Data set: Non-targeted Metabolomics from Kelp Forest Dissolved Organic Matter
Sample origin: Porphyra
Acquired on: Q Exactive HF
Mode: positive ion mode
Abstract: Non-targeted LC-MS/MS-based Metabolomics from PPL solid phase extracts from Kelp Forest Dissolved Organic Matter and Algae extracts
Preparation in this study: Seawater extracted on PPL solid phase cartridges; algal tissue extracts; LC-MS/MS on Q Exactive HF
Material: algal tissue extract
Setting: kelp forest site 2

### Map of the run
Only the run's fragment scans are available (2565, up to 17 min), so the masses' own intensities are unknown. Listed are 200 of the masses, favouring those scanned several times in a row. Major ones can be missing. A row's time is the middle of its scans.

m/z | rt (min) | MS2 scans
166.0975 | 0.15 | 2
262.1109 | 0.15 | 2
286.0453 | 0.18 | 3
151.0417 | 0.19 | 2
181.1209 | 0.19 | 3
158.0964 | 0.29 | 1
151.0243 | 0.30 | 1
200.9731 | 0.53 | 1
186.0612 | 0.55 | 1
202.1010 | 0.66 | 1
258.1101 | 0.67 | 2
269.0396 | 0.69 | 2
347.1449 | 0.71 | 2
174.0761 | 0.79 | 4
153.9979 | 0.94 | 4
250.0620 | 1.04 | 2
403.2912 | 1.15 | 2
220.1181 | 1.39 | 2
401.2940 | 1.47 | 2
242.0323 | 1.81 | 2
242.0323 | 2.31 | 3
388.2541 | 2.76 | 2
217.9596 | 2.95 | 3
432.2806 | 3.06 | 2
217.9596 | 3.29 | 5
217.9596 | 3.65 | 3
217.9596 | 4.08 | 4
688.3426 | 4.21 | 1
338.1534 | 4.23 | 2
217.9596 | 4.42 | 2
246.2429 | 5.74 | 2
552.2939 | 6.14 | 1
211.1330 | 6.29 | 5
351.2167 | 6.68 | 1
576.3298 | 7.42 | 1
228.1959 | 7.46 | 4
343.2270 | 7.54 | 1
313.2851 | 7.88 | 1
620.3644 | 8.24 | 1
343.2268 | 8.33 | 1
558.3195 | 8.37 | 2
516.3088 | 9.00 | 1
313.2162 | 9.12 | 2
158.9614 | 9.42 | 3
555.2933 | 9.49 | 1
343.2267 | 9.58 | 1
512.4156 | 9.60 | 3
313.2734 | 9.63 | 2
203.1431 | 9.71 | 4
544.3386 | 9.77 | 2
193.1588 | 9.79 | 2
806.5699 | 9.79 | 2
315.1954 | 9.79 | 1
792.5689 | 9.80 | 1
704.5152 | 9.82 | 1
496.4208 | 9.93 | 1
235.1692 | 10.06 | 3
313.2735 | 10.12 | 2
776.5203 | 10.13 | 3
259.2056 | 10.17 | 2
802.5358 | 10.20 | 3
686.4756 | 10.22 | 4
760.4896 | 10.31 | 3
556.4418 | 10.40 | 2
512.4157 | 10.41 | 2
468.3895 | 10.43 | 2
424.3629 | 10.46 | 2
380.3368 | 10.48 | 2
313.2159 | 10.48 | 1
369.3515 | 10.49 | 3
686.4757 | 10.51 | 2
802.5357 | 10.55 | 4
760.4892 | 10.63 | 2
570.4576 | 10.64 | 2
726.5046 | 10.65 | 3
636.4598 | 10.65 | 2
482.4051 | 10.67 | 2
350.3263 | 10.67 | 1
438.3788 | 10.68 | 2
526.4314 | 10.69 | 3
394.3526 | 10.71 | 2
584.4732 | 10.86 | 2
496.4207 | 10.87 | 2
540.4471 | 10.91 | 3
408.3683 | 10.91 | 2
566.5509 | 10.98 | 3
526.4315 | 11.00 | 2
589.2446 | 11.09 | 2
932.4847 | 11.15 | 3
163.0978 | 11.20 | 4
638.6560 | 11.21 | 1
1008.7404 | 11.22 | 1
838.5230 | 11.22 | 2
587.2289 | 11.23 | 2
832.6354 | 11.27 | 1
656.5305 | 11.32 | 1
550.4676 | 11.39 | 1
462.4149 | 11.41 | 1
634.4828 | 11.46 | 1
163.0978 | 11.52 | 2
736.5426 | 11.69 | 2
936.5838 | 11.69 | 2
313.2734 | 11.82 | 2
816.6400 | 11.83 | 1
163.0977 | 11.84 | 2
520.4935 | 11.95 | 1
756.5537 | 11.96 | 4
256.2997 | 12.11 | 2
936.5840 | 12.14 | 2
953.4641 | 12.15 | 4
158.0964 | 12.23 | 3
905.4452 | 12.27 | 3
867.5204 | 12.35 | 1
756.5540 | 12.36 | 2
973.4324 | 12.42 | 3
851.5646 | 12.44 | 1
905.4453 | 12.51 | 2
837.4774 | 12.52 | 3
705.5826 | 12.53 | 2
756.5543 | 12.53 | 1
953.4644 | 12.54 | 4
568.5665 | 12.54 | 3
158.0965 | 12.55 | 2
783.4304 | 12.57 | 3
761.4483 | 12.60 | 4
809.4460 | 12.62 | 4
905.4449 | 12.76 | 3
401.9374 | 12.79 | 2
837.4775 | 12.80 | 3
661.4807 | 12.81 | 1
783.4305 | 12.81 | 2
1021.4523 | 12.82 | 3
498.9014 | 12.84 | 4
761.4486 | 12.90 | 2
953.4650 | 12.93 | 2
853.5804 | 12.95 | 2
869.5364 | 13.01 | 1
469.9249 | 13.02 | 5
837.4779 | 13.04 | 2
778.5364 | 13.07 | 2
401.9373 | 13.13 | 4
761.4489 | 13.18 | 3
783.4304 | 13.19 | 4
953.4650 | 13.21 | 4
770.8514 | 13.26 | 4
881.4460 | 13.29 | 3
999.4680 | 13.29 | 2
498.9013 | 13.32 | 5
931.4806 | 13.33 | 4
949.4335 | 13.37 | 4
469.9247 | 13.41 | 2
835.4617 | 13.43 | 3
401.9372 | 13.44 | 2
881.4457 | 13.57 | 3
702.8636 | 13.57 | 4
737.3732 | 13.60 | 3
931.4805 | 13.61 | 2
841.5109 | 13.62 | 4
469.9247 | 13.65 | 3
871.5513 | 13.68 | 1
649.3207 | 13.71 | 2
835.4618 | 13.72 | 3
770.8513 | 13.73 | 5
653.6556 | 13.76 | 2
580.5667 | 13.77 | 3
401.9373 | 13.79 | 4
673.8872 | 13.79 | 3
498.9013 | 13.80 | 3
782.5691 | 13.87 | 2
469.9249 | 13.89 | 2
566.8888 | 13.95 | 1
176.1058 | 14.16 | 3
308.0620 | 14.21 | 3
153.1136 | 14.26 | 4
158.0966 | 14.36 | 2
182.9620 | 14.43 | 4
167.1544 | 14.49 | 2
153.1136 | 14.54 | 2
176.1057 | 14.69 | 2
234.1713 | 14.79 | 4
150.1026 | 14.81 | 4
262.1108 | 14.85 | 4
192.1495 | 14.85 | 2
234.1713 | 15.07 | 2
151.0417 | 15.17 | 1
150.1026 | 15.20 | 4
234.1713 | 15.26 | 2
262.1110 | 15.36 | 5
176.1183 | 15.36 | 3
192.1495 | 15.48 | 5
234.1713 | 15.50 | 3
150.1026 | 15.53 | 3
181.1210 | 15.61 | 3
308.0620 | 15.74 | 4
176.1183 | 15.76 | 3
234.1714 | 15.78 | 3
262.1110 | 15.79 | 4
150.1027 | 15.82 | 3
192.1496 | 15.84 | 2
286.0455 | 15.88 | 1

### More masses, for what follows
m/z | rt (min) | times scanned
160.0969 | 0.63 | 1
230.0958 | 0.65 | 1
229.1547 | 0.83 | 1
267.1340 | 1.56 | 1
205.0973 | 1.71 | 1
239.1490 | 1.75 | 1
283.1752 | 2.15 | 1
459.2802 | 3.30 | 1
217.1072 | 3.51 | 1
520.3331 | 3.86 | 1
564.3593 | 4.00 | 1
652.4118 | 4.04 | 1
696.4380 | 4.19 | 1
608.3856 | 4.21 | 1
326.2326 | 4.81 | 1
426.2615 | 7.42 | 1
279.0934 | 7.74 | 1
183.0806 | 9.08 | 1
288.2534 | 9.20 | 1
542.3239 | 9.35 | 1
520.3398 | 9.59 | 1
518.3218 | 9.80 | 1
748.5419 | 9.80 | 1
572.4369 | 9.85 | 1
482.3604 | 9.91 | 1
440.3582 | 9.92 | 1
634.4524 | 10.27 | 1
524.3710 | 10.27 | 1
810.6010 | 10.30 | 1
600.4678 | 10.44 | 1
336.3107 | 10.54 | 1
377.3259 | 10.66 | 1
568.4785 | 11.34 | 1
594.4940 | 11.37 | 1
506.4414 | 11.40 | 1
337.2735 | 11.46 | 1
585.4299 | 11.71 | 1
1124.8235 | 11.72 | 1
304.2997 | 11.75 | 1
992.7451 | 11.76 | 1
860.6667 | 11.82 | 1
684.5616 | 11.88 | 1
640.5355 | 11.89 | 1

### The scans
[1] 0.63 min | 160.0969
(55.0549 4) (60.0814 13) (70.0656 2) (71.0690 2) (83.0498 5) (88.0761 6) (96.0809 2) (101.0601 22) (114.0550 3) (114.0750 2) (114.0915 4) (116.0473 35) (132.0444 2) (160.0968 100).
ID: Peaks explained: 101.0601 C5H9O2+, 88.0761 C4H10NO+, 60.0814 C3H10N+. C7H13NO3, [M+H]+: C2:0 N-Acyl 5-aminovaleric acid or an isomer (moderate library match). C(C)(=O)NCCCCC(=O)O. (Lipids and lipid-like molecules / Fatty Acyls)

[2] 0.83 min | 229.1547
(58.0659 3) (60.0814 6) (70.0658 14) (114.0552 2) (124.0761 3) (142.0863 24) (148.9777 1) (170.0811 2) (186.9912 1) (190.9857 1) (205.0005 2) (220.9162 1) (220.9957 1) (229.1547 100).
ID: Peaks explained: 142.0863 C7H12NO2+, 70.0658 C4H8N+. [M]+ of C11H21N2O3; best candidate, uncertain: Tmap, CC(C(=O)N1CCCC1C(=O)[O-])[N+](C)(C)C. Confidence 0.69. Likely class: Carboxylic acids and derivatives.
Candidates for C11H20N2O3 [M]+, with the chance of each:
69% Tmap, CC(C(=O)N1CCCC1C(=O)[O-])[N+](C)(C)C
31% something else

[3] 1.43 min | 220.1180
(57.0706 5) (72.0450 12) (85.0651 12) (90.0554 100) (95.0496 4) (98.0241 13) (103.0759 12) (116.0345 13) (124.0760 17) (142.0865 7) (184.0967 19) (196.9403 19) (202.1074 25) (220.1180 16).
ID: Losses: H2O (water) to 202.1074, H4O2 (two waters) to 184.0967. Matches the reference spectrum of pantothenic acid. Formula C9H17NO5, ion [M+H]+, structure CC(C)(CO)C(O)C(=O)NCCC(=O)O. (Organic oxygen compounds > Organooxygen compounds)

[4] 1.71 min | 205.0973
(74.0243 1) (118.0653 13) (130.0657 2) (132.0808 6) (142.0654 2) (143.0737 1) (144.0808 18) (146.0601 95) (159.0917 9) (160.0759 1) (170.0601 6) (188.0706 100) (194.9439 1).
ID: Losses: H3N (ammonia) to 188.0706. Level 2: Tryptophan | C11H12N2O2 | [M+H]+ | NC(Cc1c[nH]c2ccccc12)C(=O)O The spectrum does not separate it from O=C(O)CNCc1c[nH]c2ccccc12. Class: Organoheterocyclic compounds / Indoles and derivatives.

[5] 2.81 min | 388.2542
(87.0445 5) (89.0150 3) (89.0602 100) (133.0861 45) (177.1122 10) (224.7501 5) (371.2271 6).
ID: Peaks explained: 177.1122 C8H17O4+, 133.0861 C6H13O3+, 89.0602 C4H9O2+, 87.0445 C4H7O2+. Best structure, with high confidence: Octaethylene glycol, OCCOCCOCCOCCOCCOCCOCCOCCO (C16H34O9, [M+NH4]+). Confidence 0.91. Likely class: Organooxygen compounds.
Candidates for C16H34O9 [M+NH4]+, with the chance of each:
91% Octaethylene glycol, OCCOCCOCCOCCOCCOCCOCCOCCO
9% something else

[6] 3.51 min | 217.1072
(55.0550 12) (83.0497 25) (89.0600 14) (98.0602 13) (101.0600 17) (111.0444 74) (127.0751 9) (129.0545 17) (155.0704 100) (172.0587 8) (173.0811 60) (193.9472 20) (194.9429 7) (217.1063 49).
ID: Fragments: 173.0811 C8H13O4+, 155.0704 C8H11O3+, 111.0444 C6H7O2+, 83.0497 C5H7O+. [M+H]+ of C10H16O5; best candidate, uncertain: Lactone G (AA-DEG), O=C1CCCCC(=O)OCCOCCO1. Confidence 0.60.
Candidates for C10H16O5 [M+H]+, with the chance of each:
60% Lactone G (AA-DEG), O=C1CCCCC(=O)OCCOCCO1
40% something else

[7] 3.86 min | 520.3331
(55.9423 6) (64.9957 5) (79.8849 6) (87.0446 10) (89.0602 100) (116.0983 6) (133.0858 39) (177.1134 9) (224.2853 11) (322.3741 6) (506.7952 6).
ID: Fragments: 133.0858 C6H13O3+, 89.0602 C4H9O2+. Best structure, with high confidence: undecaethylene glycol, OCCOCCOCCOCCOCCOCCOCCOCCOCCOCCOCCO (C22H46O12, [M+NH4]+). Confidence 0.93. Likely class: Organooxygen compounds.
Candidates for C22H46O12 [M+NH4]+, with the chance of each:
93% undecaethylene glycol, OCCOCCOCCOCCOCCOCCOCCOCCOCCOCCOCCO
7% something else

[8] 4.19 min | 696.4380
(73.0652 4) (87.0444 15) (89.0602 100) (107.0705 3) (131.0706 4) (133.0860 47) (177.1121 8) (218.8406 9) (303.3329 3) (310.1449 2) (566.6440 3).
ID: Peaks explained: 177.1121 C8H17O4+, 133.0860 C6H13O3+, 89.0602 C4H9O2+, 87.0444 C4H7O2+. Likely HO-PEG15-OH, OCCOCCOCCOCCOCCOCCOCCOCCOCCOCCOCCOCCOCCOCCOCCO (C30H62O16, [M+NH4]+). Confidence 0.89. Likely class: Organooxygen compounds.
Candidates for C30H62O16 [M+NH4]+, with the chance of each:
89% HO-PEG15-OH, OCCOCCOCCOCCOCCOCCOCCOCCOCCOCCOCCOCCOCCOCCOCCO
11% something else

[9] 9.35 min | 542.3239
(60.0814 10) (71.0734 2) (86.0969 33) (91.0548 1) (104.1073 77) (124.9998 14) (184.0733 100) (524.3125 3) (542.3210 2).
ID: Fragments: 184.0733 C5H15NO4P+, 124.9998 C2H6O4P+, 104.1073 C5H14NO+, 86.0969 C5H12N+, 60.0814 C3H10N+. [M+H]+ of LPC 20:5, C28H48NO7P (rule-based lipid annotation).

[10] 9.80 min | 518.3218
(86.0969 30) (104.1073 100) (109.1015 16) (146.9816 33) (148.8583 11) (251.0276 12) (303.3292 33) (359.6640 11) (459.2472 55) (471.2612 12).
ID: Assigned product ions: 146.9816 C2H5NaO4P+, 104.1073 C5H14NO+, 86.0969 C5H12N+. Tentatively the lipid LPC 16:0 (C24H50NO7P, [M+Na]+). Confidence 0.70.

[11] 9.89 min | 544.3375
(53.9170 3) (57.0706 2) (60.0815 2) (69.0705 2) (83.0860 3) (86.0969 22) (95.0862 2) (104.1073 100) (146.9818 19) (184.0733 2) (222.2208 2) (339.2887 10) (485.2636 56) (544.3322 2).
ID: Fragment formulas: 339.2887 C19H40NaO3+, 146.9818 C2H5NaO4P+, 104.1073 C5H14NO+, 95.0862 C7H11+, 86.0969 C5H12N+, 83.0860 C6H11+. LPC 18:1, C26H52NO7P, [M+Na]+ (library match). The chain is known only by its carbons and double bonds. Compound class: lysophosphatidylcholine.

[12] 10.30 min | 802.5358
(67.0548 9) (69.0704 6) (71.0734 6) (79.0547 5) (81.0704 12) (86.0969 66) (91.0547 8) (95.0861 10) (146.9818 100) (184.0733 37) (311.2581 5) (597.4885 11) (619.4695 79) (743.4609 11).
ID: Lipid PC 36:5 (C44H78NO8P, [M+Na]+); chains and positions are not fixed. Confidence 0.92.

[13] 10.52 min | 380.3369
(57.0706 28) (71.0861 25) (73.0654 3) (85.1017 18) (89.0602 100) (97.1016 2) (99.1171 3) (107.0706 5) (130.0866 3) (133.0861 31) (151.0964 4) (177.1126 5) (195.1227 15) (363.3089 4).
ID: Fragment formulas: 71.0861 C5H11+, 57.0706 C4H9+. [M+NH4]+ of C20H42O5; probably 3,6,9,12-Tetraoxatetracosan-1-ol, CCCCCCCCCCCCOCCOCCOCCOCCO or a near isomer. Confidence 0.81. Likely class: Organooxygen compounds.

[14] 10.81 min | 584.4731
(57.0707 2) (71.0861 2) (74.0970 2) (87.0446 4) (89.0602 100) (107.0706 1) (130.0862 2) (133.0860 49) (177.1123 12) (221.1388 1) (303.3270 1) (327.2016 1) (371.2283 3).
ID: Fragments: 133.0860 C6H13O3+, 89.0602 C4H9O2+. Tentatively CCCCCCCCCCCCCCOCCOCCOCCOCCOCCOCCOCCOCCO or a related isomer (C30H62O9, [M+NH4]+). Confidence 0.60. Likely class: Organooxygen compounds.

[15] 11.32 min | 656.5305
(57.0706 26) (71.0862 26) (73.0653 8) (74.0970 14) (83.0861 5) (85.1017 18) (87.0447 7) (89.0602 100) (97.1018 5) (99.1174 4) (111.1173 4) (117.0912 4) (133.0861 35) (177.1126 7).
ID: Assigned product ions: 71.0862 C5H11+, 57.0706 C4H9+. [M+NH4]+ of C34H70O10; probably CCCCCCCCCCCCCCCCOCCOCCOCCOCCOCCOCCOCCOCCOCCO or a near isomer. Confidence 0.71. Likely class: Organooxygen compounds.

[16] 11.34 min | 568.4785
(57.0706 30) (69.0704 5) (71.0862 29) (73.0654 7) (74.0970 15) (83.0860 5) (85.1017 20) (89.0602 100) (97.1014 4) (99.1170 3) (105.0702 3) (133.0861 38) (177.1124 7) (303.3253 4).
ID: Assigned ions: 85.1017 C6H13+, 83.0860 C6H11+, 73.0654 C4H9O+, 71.0862 C5H11+, 69.0704 C5H9+, 57.0706 C4H9+. Tentatively CCCCCCCCCCCCCCCCOCCOCCOCCOCCOCCOCCOCCO or a related isomer (C30H62O8, [M+NH4]+). Confidence 0.65. Likely class: Organooxygen compounds.

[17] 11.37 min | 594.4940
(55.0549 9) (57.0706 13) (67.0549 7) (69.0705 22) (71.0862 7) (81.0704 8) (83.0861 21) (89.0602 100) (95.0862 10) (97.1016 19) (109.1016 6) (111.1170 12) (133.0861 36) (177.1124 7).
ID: Peaks explained: 97.1016 C7H13+, 83.0861 C6H11+, 69.0705 C5H9+, 57.0706 C4H9+. Tentatively CCCCCCCCC=CCCCCCCCCOCCOCCOCCOCCOCCOCCOCCO or a related isomer (C32H64O8, [M+NH4]+). Confidence 0.61. Likely class: Organooxygen compounds.

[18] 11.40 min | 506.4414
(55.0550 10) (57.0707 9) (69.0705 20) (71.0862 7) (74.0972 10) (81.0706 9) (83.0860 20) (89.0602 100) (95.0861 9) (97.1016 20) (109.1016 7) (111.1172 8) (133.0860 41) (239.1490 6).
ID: Fragment formulas: 97.1016 C7H13+, 83.0860 C6H11+, 69.0705 C5H9+. Tentatively CCCCCCCCC=CCCCCCCCCOCCOCCOCCOCCOCCO or a related isomer (C28H56O6, [M+NH4]+). Confidence 0.60. Likely class: Organooxygen compounds.

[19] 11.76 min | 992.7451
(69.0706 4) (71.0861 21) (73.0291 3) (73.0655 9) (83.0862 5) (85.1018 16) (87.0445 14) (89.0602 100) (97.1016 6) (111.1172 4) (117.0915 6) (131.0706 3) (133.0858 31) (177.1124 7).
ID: Assigned product ions: 133.0858 C6H13O3+, 89.0602 C4H9O2+. Tentatively CCCCCCCCCCCCCCCCCCOCCOCCOCCOCCOCCOCCOCCOCCOCCOCCOCCOCCOCCOCCOCCOCCO or a related isomer (C50H102O17, [M+NH4]+). Confidence 0.50.

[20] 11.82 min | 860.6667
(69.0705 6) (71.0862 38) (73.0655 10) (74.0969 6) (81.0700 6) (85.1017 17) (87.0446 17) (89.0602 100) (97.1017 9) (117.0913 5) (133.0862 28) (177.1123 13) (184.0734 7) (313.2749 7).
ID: Assigned ions: 89.0602 C4H9O2+, 71.0862 C5H11+. Tentatively CCCCCCCCCCCCCCCCCCOCCOCCOCCOCCOCCOCCOCCOCCOCCOCCOCCOCCOCCO or a related isomer (C44H90O14, [M+NH4]+). Confidence 0.52.

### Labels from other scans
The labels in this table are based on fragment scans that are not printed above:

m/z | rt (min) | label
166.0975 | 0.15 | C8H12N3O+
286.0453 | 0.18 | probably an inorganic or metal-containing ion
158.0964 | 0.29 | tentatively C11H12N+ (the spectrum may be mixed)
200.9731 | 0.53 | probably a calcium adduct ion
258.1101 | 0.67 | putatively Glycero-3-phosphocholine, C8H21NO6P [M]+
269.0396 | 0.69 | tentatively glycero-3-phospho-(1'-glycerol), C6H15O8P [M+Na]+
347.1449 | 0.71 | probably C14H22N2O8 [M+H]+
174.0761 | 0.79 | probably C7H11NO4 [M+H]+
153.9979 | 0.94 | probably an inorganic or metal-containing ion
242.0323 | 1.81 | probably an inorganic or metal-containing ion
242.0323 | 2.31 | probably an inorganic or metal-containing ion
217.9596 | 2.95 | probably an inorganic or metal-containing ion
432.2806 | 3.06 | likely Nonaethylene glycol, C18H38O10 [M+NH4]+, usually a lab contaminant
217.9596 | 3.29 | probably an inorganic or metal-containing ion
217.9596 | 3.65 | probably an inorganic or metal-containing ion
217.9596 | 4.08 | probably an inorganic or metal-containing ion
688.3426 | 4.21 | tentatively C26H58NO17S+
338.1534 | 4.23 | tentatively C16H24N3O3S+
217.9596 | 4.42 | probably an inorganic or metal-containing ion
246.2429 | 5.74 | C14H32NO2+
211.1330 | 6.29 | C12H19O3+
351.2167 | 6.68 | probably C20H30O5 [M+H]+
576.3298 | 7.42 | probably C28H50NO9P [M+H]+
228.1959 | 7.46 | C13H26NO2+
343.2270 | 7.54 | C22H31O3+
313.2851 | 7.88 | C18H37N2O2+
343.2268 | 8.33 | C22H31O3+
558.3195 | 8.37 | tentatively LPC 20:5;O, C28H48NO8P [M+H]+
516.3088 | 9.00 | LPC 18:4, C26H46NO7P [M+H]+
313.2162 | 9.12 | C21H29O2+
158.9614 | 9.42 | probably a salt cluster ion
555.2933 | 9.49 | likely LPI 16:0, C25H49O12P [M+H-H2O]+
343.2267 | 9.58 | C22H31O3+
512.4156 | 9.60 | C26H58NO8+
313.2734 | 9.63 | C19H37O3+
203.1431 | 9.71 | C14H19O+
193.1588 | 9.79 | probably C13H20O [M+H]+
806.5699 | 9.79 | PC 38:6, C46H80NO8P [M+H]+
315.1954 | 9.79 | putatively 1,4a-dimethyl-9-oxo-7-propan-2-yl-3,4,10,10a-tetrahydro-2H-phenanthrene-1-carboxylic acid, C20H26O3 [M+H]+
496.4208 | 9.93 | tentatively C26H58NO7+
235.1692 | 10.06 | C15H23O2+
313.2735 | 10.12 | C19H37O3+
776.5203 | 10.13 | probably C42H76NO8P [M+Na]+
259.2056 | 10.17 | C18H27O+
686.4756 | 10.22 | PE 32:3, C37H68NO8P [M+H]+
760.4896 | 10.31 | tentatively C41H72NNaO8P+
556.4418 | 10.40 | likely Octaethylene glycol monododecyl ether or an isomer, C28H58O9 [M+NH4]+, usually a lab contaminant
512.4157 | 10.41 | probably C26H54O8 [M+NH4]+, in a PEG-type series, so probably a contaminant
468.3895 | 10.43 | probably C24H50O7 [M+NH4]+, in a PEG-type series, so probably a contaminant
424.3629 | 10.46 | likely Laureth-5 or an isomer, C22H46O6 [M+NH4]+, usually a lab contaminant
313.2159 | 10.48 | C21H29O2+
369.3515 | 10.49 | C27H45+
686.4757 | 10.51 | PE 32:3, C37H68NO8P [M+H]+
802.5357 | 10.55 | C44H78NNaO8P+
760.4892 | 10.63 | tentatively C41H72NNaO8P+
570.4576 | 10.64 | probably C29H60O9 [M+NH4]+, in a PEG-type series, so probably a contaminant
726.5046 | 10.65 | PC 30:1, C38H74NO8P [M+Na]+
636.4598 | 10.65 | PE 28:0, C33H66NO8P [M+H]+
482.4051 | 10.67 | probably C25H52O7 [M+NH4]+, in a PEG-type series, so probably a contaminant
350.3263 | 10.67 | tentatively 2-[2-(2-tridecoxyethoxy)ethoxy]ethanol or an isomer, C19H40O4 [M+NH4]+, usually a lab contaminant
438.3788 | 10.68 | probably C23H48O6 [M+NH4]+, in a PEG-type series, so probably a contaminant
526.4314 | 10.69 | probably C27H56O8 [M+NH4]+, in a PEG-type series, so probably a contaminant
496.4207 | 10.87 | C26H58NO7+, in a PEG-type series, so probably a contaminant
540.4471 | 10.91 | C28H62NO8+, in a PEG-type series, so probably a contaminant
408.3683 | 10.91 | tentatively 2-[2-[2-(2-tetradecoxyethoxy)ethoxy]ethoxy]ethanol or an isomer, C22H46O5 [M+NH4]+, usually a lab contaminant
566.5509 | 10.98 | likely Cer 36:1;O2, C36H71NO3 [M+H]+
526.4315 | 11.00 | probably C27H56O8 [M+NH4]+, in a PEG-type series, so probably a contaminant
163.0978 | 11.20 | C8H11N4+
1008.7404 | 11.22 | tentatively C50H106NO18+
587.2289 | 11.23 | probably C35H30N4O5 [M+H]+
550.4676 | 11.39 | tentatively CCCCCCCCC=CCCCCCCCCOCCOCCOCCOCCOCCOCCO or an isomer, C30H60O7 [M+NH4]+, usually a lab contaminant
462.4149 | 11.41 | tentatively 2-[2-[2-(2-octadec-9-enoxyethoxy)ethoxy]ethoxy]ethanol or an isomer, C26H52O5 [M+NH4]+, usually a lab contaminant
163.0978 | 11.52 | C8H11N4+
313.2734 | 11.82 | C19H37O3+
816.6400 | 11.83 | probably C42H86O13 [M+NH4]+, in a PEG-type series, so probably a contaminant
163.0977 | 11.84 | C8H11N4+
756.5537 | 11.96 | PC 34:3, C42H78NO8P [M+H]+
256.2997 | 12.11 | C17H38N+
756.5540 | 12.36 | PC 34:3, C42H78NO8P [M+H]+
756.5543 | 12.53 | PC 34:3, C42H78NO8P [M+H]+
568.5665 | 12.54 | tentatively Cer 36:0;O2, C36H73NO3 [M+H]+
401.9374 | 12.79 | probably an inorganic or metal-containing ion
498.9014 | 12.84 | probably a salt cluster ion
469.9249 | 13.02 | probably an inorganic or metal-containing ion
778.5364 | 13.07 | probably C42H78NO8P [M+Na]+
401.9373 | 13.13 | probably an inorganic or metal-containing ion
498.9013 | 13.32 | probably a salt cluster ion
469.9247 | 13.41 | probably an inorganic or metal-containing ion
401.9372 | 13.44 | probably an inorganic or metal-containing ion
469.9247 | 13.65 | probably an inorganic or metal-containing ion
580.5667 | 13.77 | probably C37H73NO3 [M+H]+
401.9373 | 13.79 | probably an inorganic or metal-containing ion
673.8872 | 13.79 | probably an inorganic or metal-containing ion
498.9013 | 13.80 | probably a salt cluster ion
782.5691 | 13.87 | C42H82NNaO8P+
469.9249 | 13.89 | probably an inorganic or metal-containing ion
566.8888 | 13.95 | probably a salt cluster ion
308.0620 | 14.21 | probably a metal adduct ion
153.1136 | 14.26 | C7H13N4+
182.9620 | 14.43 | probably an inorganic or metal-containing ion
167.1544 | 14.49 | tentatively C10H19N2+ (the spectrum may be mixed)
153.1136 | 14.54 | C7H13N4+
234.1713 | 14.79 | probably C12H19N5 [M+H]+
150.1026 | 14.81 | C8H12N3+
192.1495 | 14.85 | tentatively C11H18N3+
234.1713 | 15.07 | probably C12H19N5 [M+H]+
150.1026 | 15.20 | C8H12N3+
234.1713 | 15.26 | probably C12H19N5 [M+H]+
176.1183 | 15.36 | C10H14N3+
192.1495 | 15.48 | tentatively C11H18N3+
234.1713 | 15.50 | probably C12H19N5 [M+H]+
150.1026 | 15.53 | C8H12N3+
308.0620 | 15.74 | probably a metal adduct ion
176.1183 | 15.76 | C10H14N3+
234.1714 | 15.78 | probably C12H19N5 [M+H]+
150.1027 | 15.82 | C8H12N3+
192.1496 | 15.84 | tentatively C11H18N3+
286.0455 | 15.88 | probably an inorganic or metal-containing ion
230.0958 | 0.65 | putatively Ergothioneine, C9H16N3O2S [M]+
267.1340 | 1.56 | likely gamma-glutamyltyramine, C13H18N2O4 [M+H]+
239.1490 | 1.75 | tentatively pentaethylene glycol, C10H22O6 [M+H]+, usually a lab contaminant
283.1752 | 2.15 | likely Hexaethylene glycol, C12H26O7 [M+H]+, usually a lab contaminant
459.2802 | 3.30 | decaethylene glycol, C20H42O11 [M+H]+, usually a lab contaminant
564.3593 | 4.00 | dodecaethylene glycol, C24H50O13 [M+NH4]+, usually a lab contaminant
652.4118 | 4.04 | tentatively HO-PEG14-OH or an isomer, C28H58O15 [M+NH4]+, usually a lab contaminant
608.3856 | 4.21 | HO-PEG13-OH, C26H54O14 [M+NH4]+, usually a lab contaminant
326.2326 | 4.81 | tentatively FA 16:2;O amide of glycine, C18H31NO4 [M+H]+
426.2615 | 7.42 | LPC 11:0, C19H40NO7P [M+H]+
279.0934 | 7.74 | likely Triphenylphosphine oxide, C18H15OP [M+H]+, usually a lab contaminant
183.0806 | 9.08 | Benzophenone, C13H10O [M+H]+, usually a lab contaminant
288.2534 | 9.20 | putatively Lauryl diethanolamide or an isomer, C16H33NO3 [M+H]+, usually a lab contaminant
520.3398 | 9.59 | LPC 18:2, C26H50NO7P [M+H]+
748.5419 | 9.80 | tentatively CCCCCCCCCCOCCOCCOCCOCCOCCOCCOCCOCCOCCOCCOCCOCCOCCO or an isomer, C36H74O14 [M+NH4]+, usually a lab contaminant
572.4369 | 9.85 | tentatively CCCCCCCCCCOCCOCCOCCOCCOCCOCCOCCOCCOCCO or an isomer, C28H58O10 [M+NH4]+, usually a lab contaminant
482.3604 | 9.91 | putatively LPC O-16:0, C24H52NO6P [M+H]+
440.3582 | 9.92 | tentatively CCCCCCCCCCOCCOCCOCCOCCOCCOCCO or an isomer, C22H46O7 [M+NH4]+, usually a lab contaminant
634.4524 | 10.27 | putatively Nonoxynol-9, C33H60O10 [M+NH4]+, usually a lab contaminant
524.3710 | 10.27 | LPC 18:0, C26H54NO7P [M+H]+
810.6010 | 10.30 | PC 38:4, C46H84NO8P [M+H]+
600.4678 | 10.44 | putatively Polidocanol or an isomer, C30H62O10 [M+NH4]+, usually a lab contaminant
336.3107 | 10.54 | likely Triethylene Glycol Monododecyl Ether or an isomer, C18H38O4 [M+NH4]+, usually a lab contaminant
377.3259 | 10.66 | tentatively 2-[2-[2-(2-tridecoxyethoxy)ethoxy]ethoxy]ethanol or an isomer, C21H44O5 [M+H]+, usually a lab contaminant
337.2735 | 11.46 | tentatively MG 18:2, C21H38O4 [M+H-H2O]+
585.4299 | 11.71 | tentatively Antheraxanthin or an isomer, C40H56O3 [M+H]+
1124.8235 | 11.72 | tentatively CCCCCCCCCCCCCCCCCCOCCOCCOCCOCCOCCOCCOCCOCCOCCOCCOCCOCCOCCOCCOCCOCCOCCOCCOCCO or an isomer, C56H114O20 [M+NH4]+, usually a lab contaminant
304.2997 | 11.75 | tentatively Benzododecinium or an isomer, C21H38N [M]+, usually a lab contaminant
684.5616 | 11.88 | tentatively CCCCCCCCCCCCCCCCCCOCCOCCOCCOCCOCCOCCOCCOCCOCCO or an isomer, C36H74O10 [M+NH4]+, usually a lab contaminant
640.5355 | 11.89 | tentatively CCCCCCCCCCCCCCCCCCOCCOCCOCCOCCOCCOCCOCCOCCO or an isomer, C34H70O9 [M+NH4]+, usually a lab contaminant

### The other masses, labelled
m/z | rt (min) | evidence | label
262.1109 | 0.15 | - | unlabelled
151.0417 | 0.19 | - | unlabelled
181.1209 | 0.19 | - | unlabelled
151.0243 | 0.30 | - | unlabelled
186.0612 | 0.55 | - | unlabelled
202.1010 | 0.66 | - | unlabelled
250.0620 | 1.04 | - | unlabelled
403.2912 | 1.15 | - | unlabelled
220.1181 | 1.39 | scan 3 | putatively pantothenic acid, C9H17NO5 [M+H]+
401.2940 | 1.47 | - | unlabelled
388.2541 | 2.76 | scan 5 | Octaethylene glycol, C16H34O9 [M+NH4]+, usually a lab contaminant
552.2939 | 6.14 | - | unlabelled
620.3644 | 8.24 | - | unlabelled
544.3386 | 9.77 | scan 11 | putatively LPC 18:1, C26H52NO7P [M+Na]+
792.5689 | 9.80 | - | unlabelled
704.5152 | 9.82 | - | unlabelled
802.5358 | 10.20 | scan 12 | PC 36:5, C44H78NO8P [M+Na]+
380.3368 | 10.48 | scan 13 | likely 3,6,9,12-Tetraoxatetracosan-1-ol or an isomer, C20H42O5 [M+NH4]+, usually a lab contaminant
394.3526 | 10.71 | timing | probably [M+NH4]+ of the molecule that gives 377.3259 (C21H44O5), usually a lab contaminant
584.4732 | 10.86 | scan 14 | tentatively CCCCCCCCCCCCCCOCCOCCOCCOCCOCCOCCOCCOCCO or an isomer, C30H62O9 [M+NH4]+, usually a lab contaminant
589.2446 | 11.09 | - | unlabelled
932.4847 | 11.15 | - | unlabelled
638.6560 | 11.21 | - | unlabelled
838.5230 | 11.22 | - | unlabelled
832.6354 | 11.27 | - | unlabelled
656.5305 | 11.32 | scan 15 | likely CCCCCCCCCCCCCCCCOCCOCCOCCOCCOCCOCCOCCOCCOCCO or an isomer, C34H70O10 [M+NH4]+, usually a lab contaminant
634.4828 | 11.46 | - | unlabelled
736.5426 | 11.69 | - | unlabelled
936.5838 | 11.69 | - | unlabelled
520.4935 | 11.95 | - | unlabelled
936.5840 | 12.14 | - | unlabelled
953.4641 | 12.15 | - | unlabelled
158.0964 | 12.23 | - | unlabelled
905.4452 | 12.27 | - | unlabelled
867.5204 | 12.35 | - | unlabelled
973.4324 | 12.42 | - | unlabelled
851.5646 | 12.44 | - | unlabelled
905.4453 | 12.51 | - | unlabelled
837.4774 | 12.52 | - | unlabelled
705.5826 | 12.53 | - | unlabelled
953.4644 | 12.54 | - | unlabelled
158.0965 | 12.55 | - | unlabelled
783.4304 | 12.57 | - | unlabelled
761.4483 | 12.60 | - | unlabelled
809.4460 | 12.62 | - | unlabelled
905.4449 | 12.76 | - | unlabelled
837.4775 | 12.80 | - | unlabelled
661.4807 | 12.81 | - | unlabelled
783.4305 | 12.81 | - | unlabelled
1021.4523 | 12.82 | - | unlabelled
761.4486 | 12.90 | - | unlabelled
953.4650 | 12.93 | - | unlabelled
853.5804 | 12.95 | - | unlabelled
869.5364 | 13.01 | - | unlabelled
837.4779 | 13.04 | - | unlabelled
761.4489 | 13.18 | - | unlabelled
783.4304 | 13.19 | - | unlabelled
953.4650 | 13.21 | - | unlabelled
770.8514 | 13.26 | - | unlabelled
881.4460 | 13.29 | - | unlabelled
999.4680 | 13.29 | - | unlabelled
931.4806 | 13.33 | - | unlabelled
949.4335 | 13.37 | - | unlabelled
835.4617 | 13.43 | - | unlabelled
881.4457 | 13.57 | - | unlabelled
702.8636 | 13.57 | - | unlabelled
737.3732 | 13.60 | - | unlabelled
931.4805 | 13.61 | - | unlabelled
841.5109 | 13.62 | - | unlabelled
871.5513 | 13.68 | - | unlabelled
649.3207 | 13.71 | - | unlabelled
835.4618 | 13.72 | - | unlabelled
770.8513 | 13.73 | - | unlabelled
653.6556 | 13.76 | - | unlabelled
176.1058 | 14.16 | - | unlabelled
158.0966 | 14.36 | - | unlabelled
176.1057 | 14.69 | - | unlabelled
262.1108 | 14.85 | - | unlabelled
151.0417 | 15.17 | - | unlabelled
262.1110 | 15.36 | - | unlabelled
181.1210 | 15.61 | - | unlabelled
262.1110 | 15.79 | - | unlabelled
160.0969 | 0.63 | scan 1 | tentatively C2:0 N-Acyl 5-aminovaleric acid or an isomer, C7H13NO3 [M+H]+
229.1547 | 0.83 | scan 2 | tentatively Tmap, C11H21N2O3 [M]+
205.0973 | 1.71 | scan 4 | putatively Tryptophan or an isomer, C11H12N2O2 [M+H]+
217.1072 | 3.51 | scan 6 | tentatively Lactone G (AA-DEG), C10H16O5 [M+H]+, usually a lab contaminant
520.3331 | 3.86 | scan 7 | undecaethylene glycol, C22H46O12 [M+NH4]+, usually a lab contaminant
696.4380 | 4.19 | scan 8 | likely HO-PEG15-OH, C30H62O16 [M+NH4]+, usually a lab contaminant
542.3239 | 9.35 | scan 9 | LPC 20:5, C28H48NO7P [M+H]+
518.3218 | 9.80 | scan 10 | tentatively LPC 16:0, C24H50NO7P [M+Na]+
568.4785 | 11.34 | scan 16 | tentatively CCCCCCCCCCCCCCCCOCCOCCOCCOCCOCCOCCOCCO or an isomer, C30H62O8 [M+NH4]+, usually a lab contaminant
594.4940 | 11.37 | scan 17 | tentatively CCCCCCCCC=CCCCCCCCCOCCOCCOCCOCCOCCOCCOCCO or an isomer, C32H64O8 [M+NH4]+, usually a lab contaminant
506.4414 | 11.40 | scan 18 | tentatively CCCCCCCCC=CCCCCCCCCOCCOCCOCCOCCOCCO or an isomer, C28H56O6 [M+NH4]+, usually a lab contaminant
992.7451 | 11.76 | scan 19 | tentatively CCCCCCCCCCCCCCCCCCOCCOCCOCCOCCOCCOCCOCCOCCOCCOCCOCCOCCOCCOCCOCCOCCO or an isomer, C50H102O17 [M+NH4]+, usually a lab contaminant
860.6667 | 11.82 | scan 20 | tentatively CCCCCCCCCCCCCCCCCCOCCOCCOCCOCCOCCOCCOCCOCCOCCOCCOCCOCCOCCO or an isomer, C44H90O14 [M+NH4]+, usually a lab contaminant

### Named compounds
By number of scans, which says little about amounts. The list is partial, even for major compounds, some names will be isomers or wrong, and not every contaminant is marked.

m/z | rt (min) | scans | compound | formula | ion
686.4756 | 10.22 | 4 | PE 32:3 | C37H68NO8P | [M+H]+
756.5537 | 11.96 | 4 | PC 34:3 | C42H78NO8P | [M+H]+
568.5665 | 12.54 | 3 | tentatively Cer 36:0;O2 | C36H73NO3 | [M+H]+
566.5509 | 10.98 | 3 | likely Cer 36:1;O2 | C36H71NO3 | [M+H]+
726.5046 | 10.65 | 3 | PC 30:1 | C38H74NO8P | [M+Na]+
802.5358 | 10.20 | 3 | PC 36:5 | C44H78NO8P | [M+Na]+
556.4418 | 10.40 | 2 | likely Octaethylene glycol monododecyl ether or an isomer, usually a lab contaminant | C28H58O9 | [M+NH4]+
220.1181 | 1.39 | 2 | putatively pantothenic acid | C9H17NO5 | [M+H]+
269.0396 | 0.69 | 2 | tentatively glycero-3-phospho-(1'-glycerol) | C6H15O8P | [M+Na]+
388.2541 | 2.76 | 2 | Octaethylene glycol, usually a lab contaminant | C16H34O9 | [M+NH4]+
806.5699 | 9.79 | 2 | PC 38:6 | C46H80NO8P | [M+H]+
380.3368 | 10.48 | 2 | likely 3,6,9,12-Tetraoxatetracosan-1-ol or an isomer, usually a lab contaminant | C20H42O5 | [M+NH4]+
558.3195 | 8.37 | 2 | tentatively LPC 20:5;O | C28H48NO8P | [M+H]+
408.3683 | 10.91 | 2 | tentatively 2-[2-[2-(2-tetradecoxyethoxy)ethoxy]ethoxy]ethanol or an isomer, usually a lab contaminant | C22H46O5 | [M+NH4]+
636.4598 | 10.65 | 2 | PE 28:0 | C33H66NO8P | [M+H]+
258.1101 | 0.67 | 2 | putatively Glycero-3-phosphocholine | C8H21NO6P | [M]+
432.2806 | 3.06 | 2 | likely Nonaethylene glycol, usually a lab contaminant | C18H38O10 | [M+NH4]+
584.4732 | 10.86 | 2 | tentatively CCCCCCCCCCCCCCOCCOCCOCCOCCOCCOCCOCCOCCO or an isomer, usually a lab contaminant | C30H62O9 | [M+NH4]+
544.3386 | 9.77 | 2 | putatively LPC 18:1 | C26H52NO7P | [M+Na]+
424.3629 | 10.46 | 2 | likely Laureth-5 or an isomer, usually a lab contaminant | C22H46O6 | [M+NH4]+
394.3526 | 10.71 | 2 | tentatively 2-[2-[2-(2-tridecoxyethoxy)ethoxy]ethoxy]ethanol or an isomer, usually a lab contaminant | C21H44O5 | probably [M+NH4]+
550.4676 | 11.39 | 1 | tentatively CCCCCCCCC=CCCCCCCCCOCCOCCOCCOCCOCCOCCO or an isomer, usually a lab contaminant | C30H60O7 | [M+NH4]+
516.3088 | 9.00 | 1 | LPC 18:4 | C26H46NO7P | [M+H]+
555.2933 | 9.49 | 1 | likely LPI 16:0 | C25H49O12P | [M+H-H2O]+
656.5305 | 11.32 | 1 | likely CCCCCCCCCCCCCCCCOCCOCCOCCOCCOCCOCCOCCOCCOCCO or an isomer, usually a lab contaminant | C34H70O10 | [M+NH4]+
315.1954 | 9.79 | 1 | putatively 1,4a-dimethyl-9-oxo-7-propan-2-yl-3,4,10,10a-tetrahydro-2H-phenanthrene-1-carboxylic acid | C20H26O3 | [M+H]+
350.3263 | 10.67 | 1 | tentatively 2-[2-(2-tridecoxyethoxy)ethoxy]ethanol or an isomer, usually a lab contaminant | C19H40O4 | [M+NH4]+
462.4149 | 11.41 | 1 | tentatively 2-[2-[2-(2-octadec-9-enoxyethoxy)ethoxy]ethoxy]ethanol or an isomer, usually a lab contaminant | C26H52O5 | [M+NH4]+
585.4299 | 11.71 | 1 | tentatively Antheraxanthin or an isomer | C40H56O3 | [M+H]+
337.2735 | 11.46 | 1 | tentatively MG 18:2 | C21H38O4 | [M+H-H2O]+
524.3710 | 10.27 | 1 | LPC 18:0 | C26H54NO7P | [M+H]+
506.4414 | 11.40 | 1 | tentatively CCCCCCCCC=CCCCCCCCCOCCOCCOCCOCCOCCO or an isomer, usually a lab contaminant | C28H56O6 | [M+NH4]+
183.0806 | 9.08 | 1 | Benzophenone, usually a lab contaminant | C13H10O | [M+H]+
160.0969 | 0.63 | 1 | tentatively C2:0 N-Acyl 5-aminovaleric acid or an isomer | C7H13NO3 | [M+H]+
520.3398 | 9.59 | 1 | LPC 18:2 | C26H50NO7P | [M+H]+
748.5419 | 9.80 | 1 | tentatively CCCCCCCCCCOCCOCCOCCOCCOCCOCCOCCOCCOCCOCCOCCOCCOCCO or an isomer, usually a lab contaminant | C36H74O14 | [M+NH4]+
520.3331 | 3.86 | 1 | undecaethylene glycol, usually a lab contaminant | C22H46O12 | [M+NH4]+
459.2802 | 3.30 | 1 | decaethylene glycol, usually a lab contaminant | C20H42O11 | [M+H]+
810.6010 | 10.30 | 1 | PC 38:4 | C46H84NO8P | [M+H]+
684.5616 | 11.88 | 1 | tentatively CCCCCCCCCCCCCCCCCCOCCOCCOCCOCCOCCOCCOCCOCCOCCO or an isomer, usually a lab contaminant | C36H74O10 | [M+NH4]+
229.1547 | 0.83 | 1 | tentatively Tmap | C11H21N2O3 | [M]+
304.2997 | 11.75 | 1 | tentatively Benzododecinium or an isomer, usually a lab contaminant | C21H38N | [M]+
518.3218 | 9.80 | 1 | tentatively LPC 16:0 | C24H50NO7P | [M+Na]+
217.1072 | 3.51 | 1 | tentatively Lactone G (AA-DEG), usually a lab contaminant | C10H16O5 | [M+H]+
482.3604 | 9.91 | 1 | putatively LPC O-16:0 | C24H52NO6P | [M+H]+
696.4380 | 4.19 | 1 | likely HO-PEG15-OH, usually a lab contaminant | C30H62O16 | [M+NH4]+
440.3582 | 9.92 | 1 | tentatively CCCCCCCCCCOCCOCCOCCOCCOCCOCCO or an isomer, usually a lab contaminant | C22H46O7 | [M+NH4]+
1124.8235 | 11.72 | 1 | tentatively CCCCCCCCCCCCCCCCCCOCCOCCOCCOCCOCCOCCOCCOCCOCCOCCOCCOCCOCCOCCOCCOCCOCCOCCOCCO or an isomer, usually a lab contaminant | C56H114O20 | [M+NH4]+
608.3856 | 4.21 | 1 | HO-PEG13-OH, usually a lab contaminant | C26H54O14 | [M+NH4]+
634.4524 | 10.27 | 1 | putatively Nonoxynol-9, usually a lab contaminant | C33H60O10 | [M+NH4]+
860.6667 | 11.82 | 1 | tentatively CCCCCCCCCCCCCCCCCCOCCOCCOCCOCCOCCOCCOCCOCCOCCOCCOCCOCCOCCO or an isomer, usually a lab contaminant | C44H90O14 | [M+NH4]+
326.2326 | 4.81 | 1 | tentatively FA 16:2;O amide of glycine | C18H31NO4 | [M+H]+
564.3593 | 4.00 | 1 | dodecaethylene glycol, usually a lab contaminant | C24H50O13 | [M+NH4]+
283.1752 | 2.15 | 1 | likely Hexaethylene glycol, usually a lab contaminant | C12H26O7 | [M+H]+
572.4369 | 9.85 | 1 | tentatively CCCCCCCCCCOCCOCCOCCOCCOCCOCCOCCOCCOCCO or an isomer, usually a lab contaminant | C28H58O10 | [M+NH4]+
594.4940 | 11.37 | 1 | tentatively CCCCCCCCC=CCCCCCCCCOCCOCCOCCOCCOCCOCCOCCO or an isomer, usually a lab contaminant | C32H64O8 | [M+NH4]+
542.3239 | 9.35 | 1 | LPC 20:5 | C28H48NO7P | [M+H]+
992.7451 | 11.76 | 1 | tentatively CCCCCCCCCCCCCCCCCCOCCOCCOCCOCCOCCOCCOCCOCCOCCOCCOCCOCCOCCOCCOCCOCCO or an isomer, usually a lab contaminant | C50H102O17 | [M+NH4]+
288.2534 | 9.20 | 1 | putatively Lauryl diethanolamide or an isomer, usually a lab contaminant | C16H33NO3 | [M+H]+
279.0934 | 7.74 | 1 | likely Triphenylphosphine oxide, usually a lab contaminant | C18H15OP | [M+H]+
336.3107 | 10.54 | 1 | likely Triethylene Glycol Monododecyl Ether or an isomer, usually a lab contaminant | C18H38O4 | [M+NH4]+
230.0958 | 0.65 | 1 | putatively Ergothioneine | C9H16N3O2S | [M]+
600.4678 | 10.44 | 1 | putatively Polidocanol or an isomer, usually a lab contaminant | C30H62O10 | [M+NH4]+
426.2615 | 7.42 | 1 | LPC 11:0 | C19H40NO7P | [M+H]+
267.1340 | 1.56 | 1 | likely gamma-glutamyltyramine | C13H18N2O4 | [M+H]+
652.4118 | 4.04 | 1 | tentatively HO-PEG14-OH or an isomer, usually a lab contaminant | C28H58O15 | [M+NH4]+
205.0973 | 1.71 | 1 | putatively Tryptophan or an isomer | C11H12N2O2 | [M+H]+
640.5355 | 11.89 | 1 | tentatively CCCCCCCCCCCCCCCCCCOCCOCCOCCOCCOCCOCCOCCOCCO or an isomer, usually a lab contaminant | C34H70O9 | [M+NH4]+
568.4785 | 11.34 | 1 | tentatively CCCCCCCCCCCCCCCCOCCOCCOCCOCCOCCOCCOCCO or an isomer, usually a lab contaminant | C30H62O8 | [M+NH4]+
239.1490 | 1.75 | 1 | tentatively pentaethylene glycol, usually a lab contaminant | C10H22O6 | [M+H]+